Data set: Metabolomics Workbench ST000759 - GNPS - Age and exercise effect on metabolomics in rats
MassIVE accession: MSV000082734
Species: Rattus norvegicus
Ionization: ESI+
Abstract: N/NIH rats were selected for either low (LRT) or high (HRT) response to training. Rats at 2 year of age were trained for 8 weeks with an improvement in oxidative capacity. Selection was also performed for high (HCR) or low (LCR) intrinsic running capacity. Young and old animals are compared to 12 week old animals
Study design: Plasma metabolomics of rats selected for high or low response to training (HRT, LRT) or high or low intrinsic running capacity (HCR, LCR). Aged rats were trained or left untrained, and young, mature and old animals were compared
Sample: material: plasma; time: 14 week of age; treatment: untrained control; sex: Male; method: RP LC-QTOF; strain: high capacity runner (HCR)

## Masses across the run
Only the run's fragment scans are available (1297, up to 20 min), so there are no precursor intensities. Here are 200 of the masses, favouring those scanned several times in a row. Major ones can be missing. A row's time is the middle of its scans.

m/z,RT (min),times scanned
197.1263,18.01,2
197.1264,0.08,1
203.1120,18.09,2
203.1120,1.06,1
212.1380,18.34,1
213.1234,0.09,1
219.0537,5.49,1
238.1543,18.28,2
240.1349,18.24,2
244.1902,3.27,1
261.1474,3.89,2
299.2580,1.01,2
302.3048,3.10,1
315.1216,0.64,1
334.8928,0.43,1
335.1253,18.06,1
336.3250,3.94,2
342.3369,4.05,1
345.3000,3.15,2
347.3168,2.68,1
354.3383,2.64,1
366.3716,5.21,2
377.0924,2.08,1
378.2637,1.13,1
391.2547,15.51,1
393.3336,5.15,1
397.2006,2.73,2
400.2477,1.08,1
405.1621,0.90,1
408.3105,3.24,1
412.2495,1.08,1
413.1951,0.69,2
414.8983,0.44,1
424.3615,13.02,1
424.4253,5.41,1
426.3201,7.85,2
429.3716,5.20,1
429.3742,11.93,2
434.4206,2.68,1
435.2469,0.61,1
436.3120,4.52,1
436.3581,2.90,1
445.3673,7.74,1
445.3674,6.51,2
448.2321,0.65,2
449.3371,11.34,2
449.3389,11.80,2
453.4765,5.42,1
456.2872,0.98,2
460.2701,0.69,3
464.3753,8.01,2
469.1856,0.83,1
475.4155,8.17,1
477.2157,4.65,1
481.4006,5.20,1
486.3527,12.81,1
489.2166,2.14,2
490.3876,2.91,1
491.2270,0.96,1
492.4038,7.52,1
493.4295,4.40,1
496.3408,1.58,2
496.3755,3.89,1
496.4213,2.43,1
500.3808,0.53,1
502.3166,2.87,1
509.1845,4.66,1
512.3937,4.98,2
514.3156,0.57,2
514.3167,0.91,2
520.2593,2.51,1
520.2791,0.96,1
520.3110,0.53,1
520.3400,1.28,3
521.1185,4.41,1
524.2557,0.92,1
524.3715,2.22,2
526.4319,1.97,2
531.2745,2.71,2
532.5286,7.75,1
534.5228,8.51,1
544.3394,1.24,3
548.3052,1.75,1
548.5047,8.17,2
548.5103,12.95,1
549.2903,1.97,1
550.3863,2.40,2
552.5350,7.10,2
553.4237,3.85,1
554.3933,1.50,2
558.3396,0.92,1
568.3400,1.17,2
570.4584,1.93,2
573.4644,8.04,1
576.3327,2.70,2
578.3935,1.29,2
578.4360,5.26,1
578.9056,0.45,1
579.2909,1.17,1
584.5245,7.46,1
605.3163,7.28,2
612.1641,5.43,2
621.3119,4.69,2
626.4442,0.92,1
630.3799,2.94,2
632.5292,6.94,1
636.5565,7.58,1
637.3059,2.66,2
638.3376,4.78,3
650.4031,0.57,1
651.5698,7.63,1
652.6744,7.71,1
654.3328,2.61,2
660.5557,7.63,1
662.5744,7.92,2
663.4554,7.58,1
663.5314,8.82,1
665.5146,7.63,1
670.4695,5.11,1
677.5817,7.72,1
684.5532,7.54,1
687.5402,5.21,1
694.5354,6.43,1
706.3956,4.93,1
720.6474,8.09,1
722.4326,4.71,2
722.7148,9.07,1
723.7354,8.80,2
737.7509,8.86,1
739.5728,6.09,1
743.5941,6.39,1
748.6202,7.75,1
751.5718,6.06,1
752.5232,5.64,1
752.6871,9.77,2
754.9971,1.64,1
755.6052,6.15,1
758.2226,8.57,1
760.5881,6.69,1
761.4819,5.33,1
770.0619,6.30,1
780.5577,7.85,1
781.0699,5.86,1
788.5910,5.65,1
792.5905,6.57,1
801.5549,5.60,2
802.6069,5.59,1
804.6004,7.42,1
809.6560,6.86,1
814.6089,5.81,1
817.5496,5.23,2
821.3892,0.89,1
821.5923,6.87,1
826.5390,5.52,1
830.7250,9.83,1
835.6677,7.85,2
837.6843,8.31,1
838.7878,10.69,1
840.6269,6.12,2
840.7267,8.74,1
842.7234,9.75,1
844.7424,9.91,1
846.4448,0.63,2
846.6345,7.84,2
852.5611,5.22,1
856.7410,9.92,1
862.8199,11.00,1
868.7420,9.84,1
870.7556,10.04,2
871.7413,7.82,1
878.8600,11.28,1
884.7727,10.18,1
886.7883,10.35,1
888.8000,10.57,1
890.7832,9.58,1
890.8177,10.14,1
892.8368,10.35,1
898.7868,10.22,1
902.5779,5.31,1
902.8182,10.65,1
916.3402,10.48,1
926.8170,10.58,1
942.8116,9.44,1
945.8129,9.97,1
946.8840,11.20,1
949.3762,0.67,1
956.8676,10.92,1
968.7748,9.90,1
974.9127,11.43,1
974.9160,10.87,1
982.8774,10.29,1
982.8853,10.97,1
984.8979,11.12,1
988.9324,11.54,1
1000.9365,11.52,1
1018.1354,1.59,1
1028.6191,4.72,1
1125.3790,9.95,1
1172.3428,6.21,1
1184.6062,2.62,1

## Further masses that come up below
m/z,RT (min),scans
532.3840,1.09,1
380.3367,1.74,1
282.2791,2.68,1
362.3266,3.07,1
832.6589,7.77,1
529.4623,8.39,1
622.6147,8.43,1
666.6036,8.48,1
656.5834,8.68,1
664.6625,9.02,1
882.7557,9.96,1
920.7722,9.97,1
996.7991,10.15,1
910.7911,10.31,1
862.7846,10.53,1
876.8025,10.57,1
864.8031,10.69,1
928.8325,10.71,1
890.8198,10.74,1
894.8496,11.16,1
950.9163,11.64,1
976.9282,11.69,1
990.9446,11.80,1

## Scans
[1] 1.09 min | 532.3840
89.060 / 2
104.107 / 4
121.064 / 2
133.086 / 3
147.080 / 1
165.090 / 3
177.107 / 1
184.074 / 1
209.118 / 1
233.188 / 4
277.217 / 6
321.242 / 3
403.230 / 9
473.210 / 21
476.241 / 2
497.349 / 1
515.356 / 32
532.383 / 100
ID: Likely CC(C)(C)CC(C)(C)c1ccc(OCCOCCOCCOCCOCCOCCOCCO)cc1 (C28H50O8, [M+NH4]+).
Peaks: 532.383: C28H54NO8+ precursor | 515.356: C28H51O8+ loss of NH3 | 403.230: C20H35O8+ | 277.217: C18H29O2+ | 209.118: C12H17O3+ | 165.090: C10H13O2+ | 121.064: C8H9O+
Chance of each structure for C28H50O8 [M+NH4]+: 0.72 CC(C)(C)CC(C)(C)c1ccc(OCCOCCOCCOCCOCCOCCOCCO)cc1 | 0.03 CCCCCC(C)(C)c1ccc(OCCOCCOCCOCCOCCOCCOCCO)cc1 | 0.25 not listed

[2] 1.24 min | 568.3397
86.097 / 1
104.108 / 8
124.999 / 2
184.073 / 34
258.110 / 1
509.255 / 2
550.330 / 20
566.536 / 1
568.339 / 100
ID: Lipid: LPC 22:6 (C30H50NO7P, [M+H]+).
Peaks: 568.339: C30H51NO7P+ precursor | 550.330: C30H49NO6P+ loss of H2O | 184.073: C5H15NO4P+ | 124.999: C2H6O4P+ | 104.108: C5H14NO+ | 86.097: C5H12N+

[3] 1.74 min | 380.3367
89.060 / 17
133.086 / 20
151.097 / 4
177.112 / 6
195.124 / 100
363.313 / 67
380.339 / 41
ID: Likely 3,6,9,12-Tetraoxatetracosan-1-ol, CCCCCCCCCCCCOCCOCCOCCOCCO or a close isomer (C20H42O5, [M+NH4]+).
Peaks: 380.339: C20H46NO5+ precursor | 363.313: C20H43O5+ loss of NH3 | 195.124: C8H19O5+ | 151.097: C6H15O4+

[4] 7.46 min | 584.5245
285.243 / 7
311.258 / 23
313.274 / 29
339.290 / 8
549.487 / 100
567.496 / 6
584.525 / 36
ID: DG 16:0_16:1, C35H66O5, [M+NH4]+; diacylglycerol by its class-specific fragments.
Peaks: 584.525: C35H70NO5+ precursor | 567.496: C35H67O5+ loss of NH3 | 549.487: C35H65O4+ loss of H2O + NH3 | 339.290: C21H39O3+ | 313.274: C19H37O3+ | 311.258: C19H35O3+ | 285.243: C17H33O3+

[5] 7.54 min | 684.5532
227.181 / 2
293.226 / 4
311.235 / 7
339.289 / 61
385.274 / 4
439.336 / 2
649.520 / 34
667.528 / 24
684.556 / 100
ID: Fragments are those of a diacylglycerol. Mass fits DG 18:1_22:6, C43H70O5, as [M+NH4]+.
Peaks: 684.556: C43H74NO5+ precursor | 667.528: C43H71O5+ loss of NH3 | 649.520: C43H69O4+ loss of H2O + NH3 | 385.274: C25H37O3+ | 339.289: C21H39O3+ | 293.226: C22H29+

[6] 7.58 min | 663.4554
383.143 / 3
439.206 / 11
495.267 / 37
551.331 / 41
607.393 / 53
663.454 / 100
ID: Level 2: Tris(2,4-di-tert-butylphenyl)phosphate | C42H63O4P | [M+H]+ | CC(C)(C)c1ccc(OP(=O)(Oc2ccc(C(C)(C)C)cc2C(C)(C)C)Oc2ccc(C(C)(C)C)cc2C(C)(C)C)c(C(C)(C)C)c1.
Peaks: 663.454: C42H64O4P+ precursor | 607.393: C38H56O4P+ loss of C4H8 | 551.331: C34H48O4P+ | 495.267: C30H40O4P+ | 439.206: C26H32O4P+ | 383.143: C22H24O4P+

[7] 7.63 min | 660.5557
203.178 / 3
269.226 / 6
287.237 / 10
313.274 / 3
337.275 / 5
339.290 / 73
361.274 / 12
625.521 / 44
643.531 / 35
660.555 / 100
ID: [M+NH4]+ of DG 18:1_20:4, C41H70O5 (rule-based lipid annotation).
Peaks: 660.555: C41H74NO5+ precursor | 643.531: C41H71O5+ loss of NH3 | 625.521: C41H69O4+ loss of H2O + NH3 | 361.274: C23H37O3+ | 339.290: C21H39O3+ | 337.275: C21H37O3+ | 313.274: C19H37O3+ | 287.237: C20H31O+ | 269.226: C20H29+

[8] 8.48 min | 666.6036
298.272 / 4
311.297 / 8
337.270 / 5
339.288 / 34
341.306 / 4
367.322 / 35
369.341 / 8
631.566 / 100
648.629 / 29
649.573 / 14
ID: The fragments point to diacylglycerol: DG 18:1_20:1, C41H76O5, [M+NH4]+.
Peaks: 649.573: C41H77O5+ loss of NH3 | 631.566: C41H75O4+ loss of H2O + NH3 | 367.322: C23H43O3+ | 339.288: C21H39O3+ | 311.297: C20H39O2+

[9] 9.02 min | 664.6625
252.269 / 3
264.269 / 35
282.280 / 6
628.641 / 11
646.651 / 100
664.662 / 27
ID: Level 3: Cer 18:1;O2/25:0 | C43H85NO3 | [M+H]+.
Peaks: 664.662: C43H86NO3+ precursor | 646.651: C43H84NO2+ loss of H2O | 628.641: C43H82NO+ loss of 2 H2O | 282.280: C18H36NO+ | 264.269: C18H34N+

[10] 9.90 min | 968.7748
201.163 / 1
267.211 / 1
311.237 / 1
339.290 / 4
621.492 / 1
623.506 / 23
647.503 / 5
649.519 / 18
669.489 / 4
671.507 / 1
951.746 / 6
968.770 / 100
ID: triacylglycerol; TG 60:12; C63H98O6; [M+NH4]+.
Peaks: 968.770: C63H102NO6+ precursor | 951.746: C63H99O6+ loss of NH3 | 669.489: C45H65O4+ | 649.519: C43H69O4+ | 647.503: C43H67O4+ | 623.506: C41H67O4+ | 339.290: C21H39O3+ | 311.237: C22H31O+

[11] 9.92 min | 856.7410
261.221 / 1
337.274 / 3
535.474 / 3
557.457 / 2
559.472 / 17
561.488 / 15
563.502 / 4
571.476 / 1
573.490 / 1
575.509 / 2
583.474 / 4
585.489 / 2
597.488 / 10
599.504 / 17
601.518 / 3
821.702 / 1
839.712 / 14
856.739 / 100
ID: Level 3: TG 51:5 | C54H94O6 | [M+NH4]+.
Peaks: 856.739: C54H98NO6+ precursor | 839.712: C54H95O6+ loss of NH3 | 821.702: C54H93O5+ loss of H2O + NH3 | 601.518: C39H69O4+ | 599.504: C39H67O4+ | 597.488: C39H65O4+ | 585.489: C38H65O4+ | 583.474: C38H63O4+ | 573.490: C37H65O4+ | 571.476: C37H63O4+ | 563.502: C36H67O4+ | 561.488: C36H65O4+ | 559.472: C36H63O4+ | 557.457: C36H61O4+ | 535.474: C34H63O4+ | 337.274: C21H37O3+ | 261.221: C18H29O+

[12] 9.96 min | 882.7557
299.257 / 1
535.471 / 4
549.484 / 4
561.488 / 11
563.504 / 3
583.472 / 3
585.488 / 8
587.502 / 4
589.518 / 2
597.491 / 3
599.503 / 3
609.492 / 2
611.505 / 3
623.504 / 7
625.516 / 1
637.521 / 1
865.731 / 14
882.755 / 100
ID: triacylglycerol; TG 53:6; C56H96O6; [M+NH4]+. Sum composition; the individual chains are not resolved.
Peaks: 882.755: C56H100NO6+ precursor | 865.731: C56H97O6+ loss of NH3 | 637.521: C42H69O4+ | 625.516: C41H69O4+ | 623.504: C41H67O4+ | 611.505: C40H67O4+ | 609.492: C40H65O4+ | 599.503: C39H67O4+ | 597.491: C39H65O4+ | 589.518: C38H69O4+ | 587.502: C38H67O4+ | 585.488: C38H65O4+ | 583.472: C38H63O4+ | 563.504: C36H67O4+ | 561.488: C36H65O4+ | 549.484: C35H65O4+ | 535.471: C34H63O4+ | 299.257: C18H35O3+

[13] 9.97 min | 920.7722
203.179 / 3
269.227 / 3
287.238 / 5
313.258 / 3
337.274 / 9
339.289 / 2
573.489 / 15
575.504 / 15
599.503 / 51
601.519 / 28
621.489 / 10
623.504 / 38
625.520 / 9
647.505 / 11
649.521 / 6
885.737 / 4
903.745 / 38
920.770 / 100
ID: [M+NH4]+ of TG 56:8, C59H98O6 (rule-based lipid annotation).
Peaks: 920.770: C59H102NO6+ precursor | 903.745: C59H99O6+ loss of NH3 | 885.737: C59H97O5+ loss of H2O + NH3 | 649.521: C43H69O4+ | 647.505: C43H67O4+ | 625.520: C41H69O4+ | 623.504: C41H67O4+ | 621.489: C41H65O4+ | 601.519: C39H69O4+ | 599.503: C39H67O4+ | 575.504: C37H67O4+ | 573.489: C37H65O4+ | 339.289: C21H39O3+ | 337.274: C21H37O3+ | 287.238: C20H31O+ | 269.227: C20H29+ | 203.179: C15H23+

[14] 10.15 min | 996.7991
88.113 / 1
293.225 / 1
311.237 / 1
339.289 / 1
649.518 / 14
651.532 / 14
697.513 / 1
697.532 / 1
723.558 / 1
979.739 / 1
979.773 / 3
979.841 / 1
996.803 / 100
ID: Lipid: TG 62:12 (C65H102O6, [M+NH4]+).
Peaks: 996.803: C65H106NO6+ precursor | 979.773: C65H103O6+ loss of NH3 | 651.532: C43H71O4+ | 649.518: C43H69O4+ | 339.289: C21H39O3+ | 311.237: C22H31O+ | 293.225: C22H29+ | 88.113: C5H14N+

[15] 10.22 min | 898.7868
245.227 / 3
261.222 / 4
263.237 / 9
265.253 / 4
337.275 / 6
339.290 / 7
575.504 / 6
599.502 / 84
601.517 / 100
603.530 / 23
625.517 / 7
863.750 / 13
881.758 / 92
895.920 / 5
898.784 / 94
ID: [M+NH4]+ of TG 54:5, C57H100O6 (rule-based lipid annotation).
Peaks: 898.784: C57H104NO6+ precursor | 881.758: C57H101O6+ loss of NH3 | 863.750: C57H99O5+ loss of H2O + NH3 | 625.517: C41H69O4+ | 601.517: C39H69O4+ | 599.502: C39H67O4+ | 575.504: C37H67O4+ | 339.290: C21H39O3+ | 337.275: C21H37O3+ | 265.253: C18H33O+ | 263.237: C18H31O+

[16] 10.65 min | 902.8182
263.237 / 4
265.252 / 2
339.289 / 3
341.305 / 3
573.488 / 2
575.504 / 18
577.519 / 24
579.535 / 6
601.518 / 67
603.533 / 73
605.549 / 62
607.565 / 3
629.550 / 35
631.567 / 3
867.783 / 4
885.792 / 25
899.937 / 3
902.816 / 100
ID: Lipid: TG 54:3 (C57H104O6, [M+NH4]+). Sum composition; the individual chains are not resolved.
Peaks: 902.816: C57H108NO6+ precursor | 885.792: C57H105O6+ loss of NH3 | 867.783: C57H103O5+ loss of H2O + NH3 | 629.550: C41H73O4+ | 605.549: C39H73O4+ | 603.533: C39H71O4+ | 601.518: C39H69O4+ | 579.535: C37H71O4+ | 577.519: C37H69O4+ | 575.504: C37H67O4+ | 339.289: C21H39O3+ | 263.237: C18H31O+

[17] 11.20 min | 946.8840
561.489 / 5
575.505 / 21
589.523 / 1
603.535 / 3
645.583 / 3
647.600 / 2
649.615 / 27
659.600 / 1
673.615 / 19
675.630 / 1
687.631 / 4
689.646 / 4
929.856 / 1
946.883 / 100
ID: Level 3: TG 57:2 | C60H112O6 | [M+NH4]+.
Peaks: 946.883: C60H116NO6+ precursor | 689.646: C45H85O4+ | 687.631: C45H83O4+ | 675.630: C44H83O4+ | 673.615: C44H81O4+ | 649.615: C42H81O4+ | 647.600: C42H79O4+ | 645.583: C42H77O4+ | 603.535: C39H71O4+ | 575.505: C37H67O4+ | 561.489: C36H65O4+

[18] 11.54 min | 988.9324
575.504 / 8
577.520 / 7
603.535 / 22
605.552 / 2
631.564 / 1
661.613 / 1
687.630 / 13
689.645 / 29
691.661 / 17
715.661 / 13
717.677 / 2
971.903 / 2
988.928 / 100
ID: triacylglycerol; TG 60:2; C63H118O6; [M+NH4]+. Sum composition; the individual chains are not resolved.
Peaks: 988.928: C63H122NO6+ precursor | 971.903: C63H119O6+ loss of NH3 | 717.677: C47H89O4+ | 715.661: C47H87O4+ | 691.661: C45H87O4+ | 689.645: C45H85O4+ | 687.630: C45H83O4+ | 631.564: C41H75O4+ | 605.552: C39H73O4+ | 603.535: C39H71O4+ | 577.520: C37H69O4+ | 575.504: C37H67O4+

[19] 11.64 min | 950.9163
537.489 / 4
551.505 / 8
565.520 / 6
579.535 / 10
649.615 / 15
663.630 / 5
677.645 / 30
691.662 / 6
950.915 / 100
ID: [M+NH4]+ of TG 57:0, C60H116O6 (rule-based lipid annotation).
Peaks: 950.915: C60H120NO6+ precursor | 691.662: C45H87O4+ | 677.645: C44H85O4+ | 663.630: C43H83O4+ | 649.615: C42H81O4+ | 579.535: C37H71O4+ | 565.520: C36H69O4+ | 551.505: C35H67O4+ | 537.489: C34H65O4+

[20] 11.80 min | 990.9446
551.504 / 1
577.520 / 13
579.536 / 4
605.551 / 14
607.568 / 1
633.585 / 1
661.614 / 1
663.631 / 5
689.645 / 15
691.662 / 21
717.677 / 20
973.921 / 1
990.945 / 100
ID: [M+NH4]+ of TG 60:1, C63H120O6 (rule-based lipid annotation).
Peaks: 990.945: C63H124NO6+ precursor | 717.677: C47H89O4+ | 691.662: C45H87O4+ | 689.645: C45H85O4+ | 663.631: C43H83O4+ | 661.614: C43H81O4+ | 633.585: C41H77O4+ | 605.551: C39H73O4+ | 579.536: C37H71O4+ | 577.520: C37H69O4+ | 551.504: C35H67O4+

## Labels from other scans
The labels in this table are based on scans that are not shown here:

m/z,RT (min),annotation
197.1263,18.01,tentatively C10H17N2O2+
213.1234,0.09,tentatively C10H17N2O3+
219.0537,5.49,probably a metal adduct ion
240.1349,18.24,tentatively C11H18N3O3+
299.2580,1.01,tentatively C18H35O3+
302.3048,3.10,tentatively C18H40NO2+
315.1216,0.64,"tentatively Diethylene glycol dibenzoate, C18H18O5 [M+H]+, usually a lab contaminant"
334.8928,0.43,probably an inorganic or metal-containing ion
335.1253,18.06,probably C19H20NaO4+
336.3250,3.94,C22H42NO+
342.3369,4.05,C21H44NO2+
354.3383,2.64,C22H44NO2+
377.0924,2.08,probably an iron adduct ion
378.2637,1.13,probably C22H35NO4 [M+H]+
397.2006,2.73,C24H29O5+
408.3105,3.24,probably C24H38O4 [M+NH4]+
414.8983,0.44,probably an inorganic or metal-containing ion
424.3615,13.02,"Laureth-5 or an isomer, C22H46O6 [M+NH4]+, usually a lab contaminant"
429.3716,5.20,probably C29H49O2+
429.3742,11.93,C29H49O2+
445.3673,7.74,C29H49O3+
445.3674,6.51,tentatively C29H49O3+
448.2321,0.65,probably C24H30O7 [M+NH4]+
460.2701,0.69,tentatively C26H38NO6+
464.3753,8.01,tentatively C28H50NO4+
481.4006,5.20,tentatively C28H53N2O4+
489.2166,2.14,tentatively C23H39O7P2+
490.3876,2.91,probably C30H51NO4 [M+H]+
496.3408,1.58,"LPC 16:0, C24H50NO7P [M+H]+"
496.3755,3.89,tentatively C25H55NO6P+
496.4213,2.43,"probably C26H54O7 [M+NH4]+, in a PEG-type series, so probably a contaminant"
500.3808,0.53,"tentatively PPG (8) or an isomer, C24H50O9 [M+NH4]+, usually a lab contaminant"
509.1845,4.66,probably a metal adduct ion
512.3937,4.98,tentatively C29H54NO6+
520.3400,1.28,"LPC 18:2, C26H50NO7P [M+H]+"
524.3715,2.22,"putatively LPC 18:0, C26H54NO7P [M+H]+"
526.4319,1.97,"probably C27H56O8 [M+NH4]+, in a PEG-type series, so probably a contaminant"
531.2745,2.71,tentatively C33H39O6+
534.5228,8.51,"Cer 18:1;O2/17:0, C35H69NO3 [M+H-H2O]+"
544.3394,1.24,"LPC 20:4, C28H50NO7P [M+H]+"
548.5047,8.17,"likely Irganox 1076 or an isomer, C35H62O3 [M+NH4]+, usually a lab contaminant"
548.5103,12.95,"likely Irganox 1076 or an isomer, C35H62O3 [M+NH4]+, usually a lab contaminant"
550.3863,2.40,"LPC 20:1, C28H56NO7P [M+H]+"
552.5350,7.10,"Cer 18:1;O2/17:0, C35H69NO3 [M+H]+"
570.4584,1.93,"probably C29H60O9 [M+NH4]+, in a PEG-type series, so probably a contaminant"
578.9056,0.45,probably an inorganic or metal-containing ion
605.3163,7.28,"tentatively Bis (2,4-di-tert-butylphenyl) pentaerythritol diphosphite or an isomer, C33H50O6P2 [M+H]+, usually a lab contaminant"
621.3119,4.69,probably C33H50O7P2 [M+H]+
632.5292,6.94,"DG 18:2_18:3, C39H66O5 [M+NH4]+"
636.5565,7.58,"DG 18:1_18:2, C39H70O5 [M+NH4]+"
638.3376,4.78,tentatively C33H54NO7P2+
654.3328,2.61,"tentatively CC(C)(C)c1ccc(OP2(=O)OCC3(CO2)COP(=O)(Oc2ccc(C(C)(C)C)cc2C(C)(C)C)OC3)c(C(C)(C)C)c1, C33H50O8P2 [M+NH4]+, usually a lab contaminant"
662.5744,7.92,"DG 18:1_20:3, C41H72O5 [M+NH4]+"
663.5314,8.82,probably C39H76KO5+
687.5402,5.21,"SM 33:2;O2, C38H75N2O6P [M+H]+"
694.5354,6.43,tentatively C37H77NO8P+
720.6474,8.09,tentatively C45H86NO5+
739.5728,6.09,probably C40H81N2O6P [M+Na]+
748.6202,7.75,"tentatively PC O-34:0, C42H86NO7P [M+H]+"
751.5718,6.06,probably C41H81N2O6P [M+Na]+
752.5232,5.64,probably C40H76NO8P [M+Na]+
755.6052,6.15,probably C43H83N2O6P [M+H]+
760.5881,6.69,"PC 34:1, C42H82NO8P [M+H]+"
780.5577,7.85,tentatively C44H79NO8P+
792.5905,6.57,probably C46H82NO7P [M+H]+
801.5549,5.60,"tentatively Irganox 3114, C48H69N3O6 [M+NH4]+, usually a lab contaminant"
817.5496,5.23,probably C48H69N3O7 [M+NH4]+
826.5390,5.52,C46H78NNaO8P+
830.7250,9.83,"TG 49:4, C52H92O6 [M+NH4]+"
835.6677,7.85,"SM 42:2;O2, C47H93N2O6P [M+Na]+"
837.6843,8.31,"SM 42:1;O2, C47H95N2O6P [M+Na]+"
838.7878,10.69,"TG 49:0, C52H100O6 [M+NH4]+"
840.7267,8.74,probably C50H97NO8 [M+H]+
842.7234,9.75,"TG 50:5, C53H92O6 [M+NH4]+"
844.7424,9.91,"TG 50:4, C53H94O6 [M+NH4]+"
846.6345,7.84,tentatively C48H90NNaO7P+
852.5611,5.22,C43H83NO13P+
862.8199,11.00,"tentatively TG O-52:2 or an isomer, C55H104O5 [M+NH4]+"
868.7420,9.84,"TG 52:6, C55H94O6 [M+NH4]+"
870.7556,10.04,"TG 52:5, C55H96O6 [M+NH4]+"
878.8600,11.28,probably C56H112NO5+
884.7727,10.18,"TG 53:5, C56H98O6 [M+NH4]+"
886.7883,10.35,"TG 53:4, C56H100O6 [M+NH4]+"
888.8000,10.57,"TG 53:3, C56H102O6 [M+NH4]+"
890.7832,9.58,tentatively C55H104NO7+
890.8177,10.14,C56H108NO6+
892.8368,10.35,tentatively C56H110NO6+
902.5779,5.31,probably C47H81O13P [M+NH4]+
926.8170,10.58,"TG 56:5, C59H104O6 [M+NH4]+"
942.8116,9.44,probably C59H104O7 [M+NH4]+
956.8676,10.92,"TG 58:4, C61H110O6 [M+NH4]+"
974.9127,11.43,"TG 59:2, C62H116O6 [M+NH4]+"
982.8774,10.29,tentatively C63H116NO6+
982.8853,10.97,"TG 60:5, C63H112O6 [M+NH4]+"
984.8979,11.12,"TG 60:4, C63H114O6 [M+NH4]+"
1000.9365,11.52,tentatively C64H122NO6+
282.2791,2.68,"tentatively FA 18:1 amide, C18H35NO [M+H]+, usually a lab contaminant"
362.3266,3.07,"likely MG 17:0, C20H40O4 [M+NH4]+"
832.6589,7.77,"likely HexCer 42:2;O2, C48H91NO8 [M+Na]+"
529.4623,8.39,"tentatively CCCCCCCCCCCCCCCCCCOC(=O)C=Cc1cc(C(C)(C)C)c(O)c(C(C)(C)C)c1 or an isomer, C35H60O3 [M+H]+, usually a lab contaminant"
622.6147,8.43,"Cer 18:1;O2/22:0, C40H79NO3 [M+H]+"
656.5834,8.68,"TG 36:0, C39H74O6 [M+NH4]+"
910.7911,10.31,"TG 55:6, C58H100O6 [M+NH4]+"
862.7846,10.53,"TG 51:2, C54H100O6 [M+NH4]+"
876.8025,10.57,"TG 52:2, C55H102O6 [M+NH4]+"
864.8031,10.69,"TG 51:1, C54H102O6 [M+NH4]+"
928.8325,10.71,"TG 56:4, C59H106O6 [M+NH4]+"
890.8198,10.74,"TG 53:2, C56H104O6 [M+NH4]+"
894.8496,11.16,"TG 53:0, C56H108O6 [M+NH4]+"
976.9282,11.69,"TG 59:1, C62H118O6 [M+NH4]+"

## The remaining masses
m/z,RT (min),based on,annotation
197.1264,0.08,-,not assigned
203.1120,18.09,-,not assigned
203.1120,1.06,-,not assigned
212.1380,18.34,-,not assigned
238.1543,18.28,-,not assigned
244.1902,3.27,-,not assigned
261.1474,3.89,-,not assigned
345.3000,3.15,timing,probably [M+H]+ of the molecule that gives 362.3266 (likely MG 17:0)
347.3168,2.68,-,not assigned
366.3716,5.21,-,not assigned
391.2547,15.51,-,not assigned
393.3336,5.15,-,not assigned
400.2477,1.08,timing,probably [M+Na]+ of the molecule that gives 378.2637 (C22H35NO4)
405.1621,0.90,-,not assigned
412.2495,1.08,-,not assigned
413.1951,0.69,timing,probably [M+H-H2O]+ of the molecule that gives 448.2321 (C24H30O7)
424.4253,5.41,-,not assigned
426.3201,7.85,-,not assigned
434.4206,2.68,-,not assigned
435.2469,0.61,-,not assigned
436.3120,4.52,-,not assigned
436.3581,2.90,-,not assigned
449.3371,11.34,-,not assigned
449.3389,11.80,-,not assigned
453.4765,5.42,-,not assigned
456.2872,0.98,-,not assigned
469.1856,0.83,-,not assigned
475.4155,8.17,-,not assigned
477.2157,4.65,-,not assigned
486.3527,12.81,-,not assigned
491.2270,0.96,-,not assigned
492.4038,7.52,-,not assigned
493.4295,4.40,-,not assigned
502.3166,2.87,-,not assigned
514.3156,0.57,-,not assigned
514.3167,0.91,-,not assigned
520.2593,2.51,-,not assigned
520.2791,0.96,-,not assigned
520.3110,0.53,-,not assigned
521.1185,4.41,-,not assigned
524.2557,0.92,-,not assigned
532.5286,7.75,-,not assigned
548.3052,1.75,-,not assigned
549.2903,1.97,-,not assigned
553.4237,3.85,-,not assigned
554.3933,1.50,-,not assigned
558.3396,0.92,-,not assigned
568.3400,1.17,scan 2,"LPC 22:6, C30H50NO7P [M+H]+"
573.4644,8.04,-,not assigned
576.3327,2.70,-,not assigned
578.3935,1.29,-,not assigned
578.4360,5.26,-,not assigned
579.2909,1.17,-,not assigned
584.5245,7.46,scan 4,"DG 16:0_16:1, C35H66O5 [M+NH4]+"
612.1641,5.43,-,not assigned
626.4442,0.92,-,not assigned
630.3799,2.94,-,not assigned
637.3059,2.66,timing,"probably [M+H]+ of the molecule that gives 654.3328 (C33H50O8P2), usually a lab contaminant"
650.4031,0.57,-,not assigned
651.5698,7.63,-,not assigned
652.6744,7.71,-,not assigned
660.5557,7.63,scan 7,"DG 18:1_20:4, C41H70O5 [M+NH4]+"
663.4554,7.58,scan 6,"putatively Tris(2,4-di-tert-butylphenyl)phosphate, C42H63O4P [M+H]+, usually a lab contaminant"
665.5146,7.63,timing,probably [M+Na]+ of the molecule that gives 660.5557 (DG 18:1_20:4)
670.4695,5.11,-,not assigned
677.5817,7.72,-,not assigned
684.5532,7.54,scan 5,"DG 18:1_22:6, C43H70O5 [M+NH4]+"
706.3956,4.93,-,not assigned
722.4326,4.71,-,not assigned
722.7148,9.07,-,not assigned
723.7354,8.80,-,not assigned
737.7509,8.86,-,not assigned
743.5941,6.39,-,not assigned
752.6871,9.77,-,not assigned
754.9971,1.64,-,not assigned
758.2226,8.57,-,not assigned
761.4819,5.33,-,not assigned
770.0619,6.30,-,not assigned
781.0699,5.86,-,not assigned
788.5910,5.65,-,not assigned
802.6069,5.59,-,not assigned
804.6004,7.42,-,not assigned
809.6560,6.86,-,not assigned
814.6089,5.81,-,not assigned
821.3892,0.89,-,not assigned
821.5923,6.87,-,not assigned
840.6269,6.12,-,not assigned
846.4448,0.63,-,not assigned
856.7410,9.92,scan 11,"TG 51:5, C54H94O6 [M+NH4]+"
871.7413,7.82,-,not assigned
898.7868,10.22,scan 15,"TG 54:5, C57H100O6 [M+NH4]+"
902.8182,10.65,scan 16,"TG 54:3, C57H104O6 [M+NH4]+"
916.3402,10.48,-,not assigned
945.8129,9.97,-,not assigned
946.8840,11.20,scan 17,"TG 57:2, C60H112O6 [M+NH4]+"
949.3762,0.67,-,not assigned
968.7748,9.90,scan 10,"TG 60:12, C63H98O6 [M+NH4]+"
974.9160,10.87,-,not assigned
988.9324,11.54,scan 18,"TG 60:2, C63H118O6 [M+NH4]+"
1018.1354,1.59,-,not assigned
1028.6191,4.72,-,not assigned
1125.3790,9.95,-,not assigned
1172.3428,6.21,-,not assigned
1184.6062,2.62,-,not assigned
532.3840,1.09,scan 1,"likely CC(C)(C)CC(C)(C)c1ccc(OCCOCCOCCOCCOCCOCCOCCO)cc1, C28H50O8 [M+NH4]+, usually a lab contaminant"
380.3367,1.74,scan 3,"likely 3,6,9,12-Tetraoxatetracosan-1-ol or an isomer, C20H42O5 [M+NH4]+, usually a lab contaminant"
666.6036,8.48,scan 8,"DG 18:1_20:1, C41H76O5 [M+NH4]+"
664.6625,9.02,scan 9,"Cer 18:1;O2/25:0, C43H85NO3 [M+H]+"
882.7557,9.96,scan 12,"TG 53:6, C56H96O6 [M+NH4]+"
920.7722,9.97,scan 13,"TG 56:8, C59H98O6 [M+NH4]+"
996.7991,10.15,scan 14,"TG 62:12, C65H102O6 [M+NH4]+"
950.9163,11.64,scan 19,"TG 57:0, C60H116O6 [M+NH4]+"
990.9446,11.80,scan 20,"TG 60:1, C63H120O6 [M+NH4]+"

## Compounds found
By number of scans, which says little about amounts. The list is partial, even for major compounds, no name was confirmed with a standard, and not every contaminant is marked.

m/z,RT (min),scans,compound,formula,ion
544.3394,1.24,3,LPC 20:4,C28H50NO7P,[M+H]+
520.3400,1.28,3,LPC 18:2,C26H50NO7P,[M+H]+
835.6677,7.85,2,SM 42:2;O2,C47H93N2O6P,[M+Na]+
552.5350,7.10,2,Cer 18:1;O2/17:0,C35H69NO3,[M+H]+
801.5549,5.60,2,"tentatively Irganox 3114, usually a lab contaminant",C48H69N3O6,[M+NH4]+
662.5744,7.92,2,DG 18:1_20:3,C41H72O5,[M+NH4]+
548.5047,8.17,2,"likely Irganox 1076 or an isomer, usually a lab contaminant",C35H62O3,[M+NH4]+
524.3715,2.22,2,putatively LPC 18:0,C26H54NO7P,[M+H]+
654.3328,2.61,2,"tentatively CC(C)(C)c1ccc(OP2(=O)OCC3(CO2)COP(=O)(Oc2ccc(C(C)(C)C)cc2C(C)(C)C)OC3)c(C(C)(C)C)c1, usually a lab contaminant",C33H50O8P2,[M+NH4]+
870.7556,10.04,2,TG 52:5,C55H96O6,[M+NH4]+
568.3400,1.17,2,LPC 22:6,C30H50NO7P,[M+H]+
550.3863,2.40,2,LPC 20:1,C28H56NO7P,[M+H]+
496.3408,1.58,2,LPC 16:0,C24H50NO7P,[M+H]+
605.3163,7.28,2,"tentatively Bis (2,4-di-tert-butylphenyl) pentaerythritol diphosphite or an isomer, usually a lab contaminant",C33H50O6P2,[M+H]+
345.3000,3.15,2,likely MG 17:0,C20H40O4,probably [M+H]+
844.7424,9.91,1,TG 50:4,C53H94O6,[M+NH4]+
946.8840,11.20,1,TG 57:2,C60H112O6,[M+NH4]+
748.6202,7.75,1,tentatively PC O-34:0,C42H86NO7P,[M+H]+
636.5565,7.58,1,DG 18:1_18:2,C39H70O5,[M+NH4]+
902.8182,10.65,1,TG 54:3,C57H104O6,[M+NH4]+
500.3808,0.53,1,"tentatively PPG (8) or an isomer, usually a lab contaminant",C24H50O9,[M+NH4]+
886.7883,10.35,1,TG 53:4,C56H100O6,[M+NH4]+
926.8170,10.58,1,TG 56:5,C59H104O6,[M+NH4]+
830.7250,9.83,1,TG 49:4,C52H92O6,[M+NH4]+
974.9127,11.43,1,TG 59:2,C62H116O6,[M+NH4]+
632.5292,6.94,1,DG 18:2_18:3,C39H66O5,[M+NH4]+
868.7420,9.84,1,TG 52:6,C55H94O6,[M+NH4]+
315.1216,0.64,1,"tentatively Diethylene glycol dibenzoate, usually a lab contaminant",C18H18O5,[M+H]+
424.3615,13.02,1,"Laureth-5 or an isomer, usually a lab contaminant",C22H46O6,[M+NH4]+
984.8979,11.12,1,TG 60:4,C63H114O6,[M+NH4]+
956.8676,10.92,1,TG 58:4,C61H110O6,[M+NH4]+
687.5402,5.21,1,SM 33:2;O2,C38H75N2O6P,[M+H]+
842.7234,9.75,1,TG 50:5,C53H92O6,[M+NH4]+
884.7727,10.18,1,TG 53:5,C56H98O6,[M+NH4]+
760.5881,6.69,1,PC 34:1,C42H82NO8P,[M+H]+
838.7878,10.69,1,TG 49:0,C52H100O6,[M+NH4]+
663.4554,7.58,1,"putatively Tris(2,4-di-tert-butylphenyl)phosphate, usually a lab contaminant",C42H63O4P,[M+H]+
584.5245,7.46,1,DG 16:0_16:1,C35H66O5,[M+NH4]+
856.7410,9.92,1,TG 51:5,C54H94O6,[M+NH4]+
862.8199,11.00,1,tentatively TG O-52:2 or an isomer,C55H104O5,[M+NH4]+
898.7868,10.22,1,TG 54:5,C57H100O6,[M+NH4]+
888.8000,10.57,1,TG 53:3,C56H102O6,[M+NH4]+
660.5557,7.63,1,DG 18:1_20:4,C41H70O5,[M+NH4]+
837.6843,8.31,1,SM 42:1;O2,C47H95N2O6P,[M+Na]+
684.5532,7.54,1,DG 18:1_22:6,C43H70O5,[M+NH4]+
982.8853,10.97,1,TG 60:5,C63H112O6,[M+NH4]+
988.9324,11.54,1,TG 60:2,C63H118O6,[M+NH4]+
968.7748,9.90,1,TG 60:12,C63H98O6,[M+NH4]+
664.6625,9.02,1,Cer 18:1;O2/25:0,C43H85NO3,[M+H]+
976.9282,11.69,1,TG 59:1,C62H118O6,[M+NH4]+
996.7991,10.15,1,TG 62:12,C65H102O6,[M+NH4]+
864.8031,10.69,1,TG 51:1,C54H102O6,[M+NH4]+
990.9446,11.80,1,TG 60:1,C63H120O6,[M+NH4]+
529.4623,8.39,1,"tentatively CCCCCCCCCCCCCCCCCCOC(=O)C=Cc1cc(C(C)(C)C)c(O)c(C(C)(C)C)c1 or an isomer, usually a lab contaminant",C35H60O3,[M+H]+
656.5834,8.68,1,TG 36:0,C39H74O6,[M+NH4]+
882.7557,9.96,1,TG 53:6,C56H96O6,[M+NH4]+
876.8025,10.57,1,TG 52:2,C55H102O6,[M+NH4]+
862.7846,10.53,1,TG 51:2,C54H100O6,[M+NH4]+
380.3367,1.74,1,"likely 3,6,9,12-Tetraoxatetracosan-1-ol or an isomer, usually a lab contaminant",C20H42O5,[M+NH4]+
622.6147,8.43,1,Cer 18:1;O2/22:0,C40H79NO3,[M+H]+
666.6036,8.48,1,DG 18:1_20:1,C41H76O5,[M+NH4]+
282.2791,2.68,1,"tentatively FA 18:1 amide, usually a lab contaminant",C18H35NO,[M+H]+
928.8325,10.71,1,TG 56:4,C59H106O6,[M+NH4]+
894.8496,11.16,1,TG 53:0,C56H108O6,[M+NH4]+
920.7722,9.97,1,TG 56:8,C59H98O6,[M+NH4]+
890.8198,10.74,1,TG 53:2,C56H104O6,[M+NH4]+
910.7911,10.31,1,TG 55:6,C58H100O6,[M+NH4]+
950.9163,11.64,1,TG 57:0,C60H116O6,[M+NH4]+
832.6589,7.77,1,likely HexCer 42:2;O2,C48H91NO8,[M+Na]+
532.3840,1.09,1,"likely CC(C)(C)CC(C)(C)c1ccc(OCCOCCOCCOCCOCCOCCOCCO)cc1, usually a lab contaminant",C28H50O8,[M+NH4]+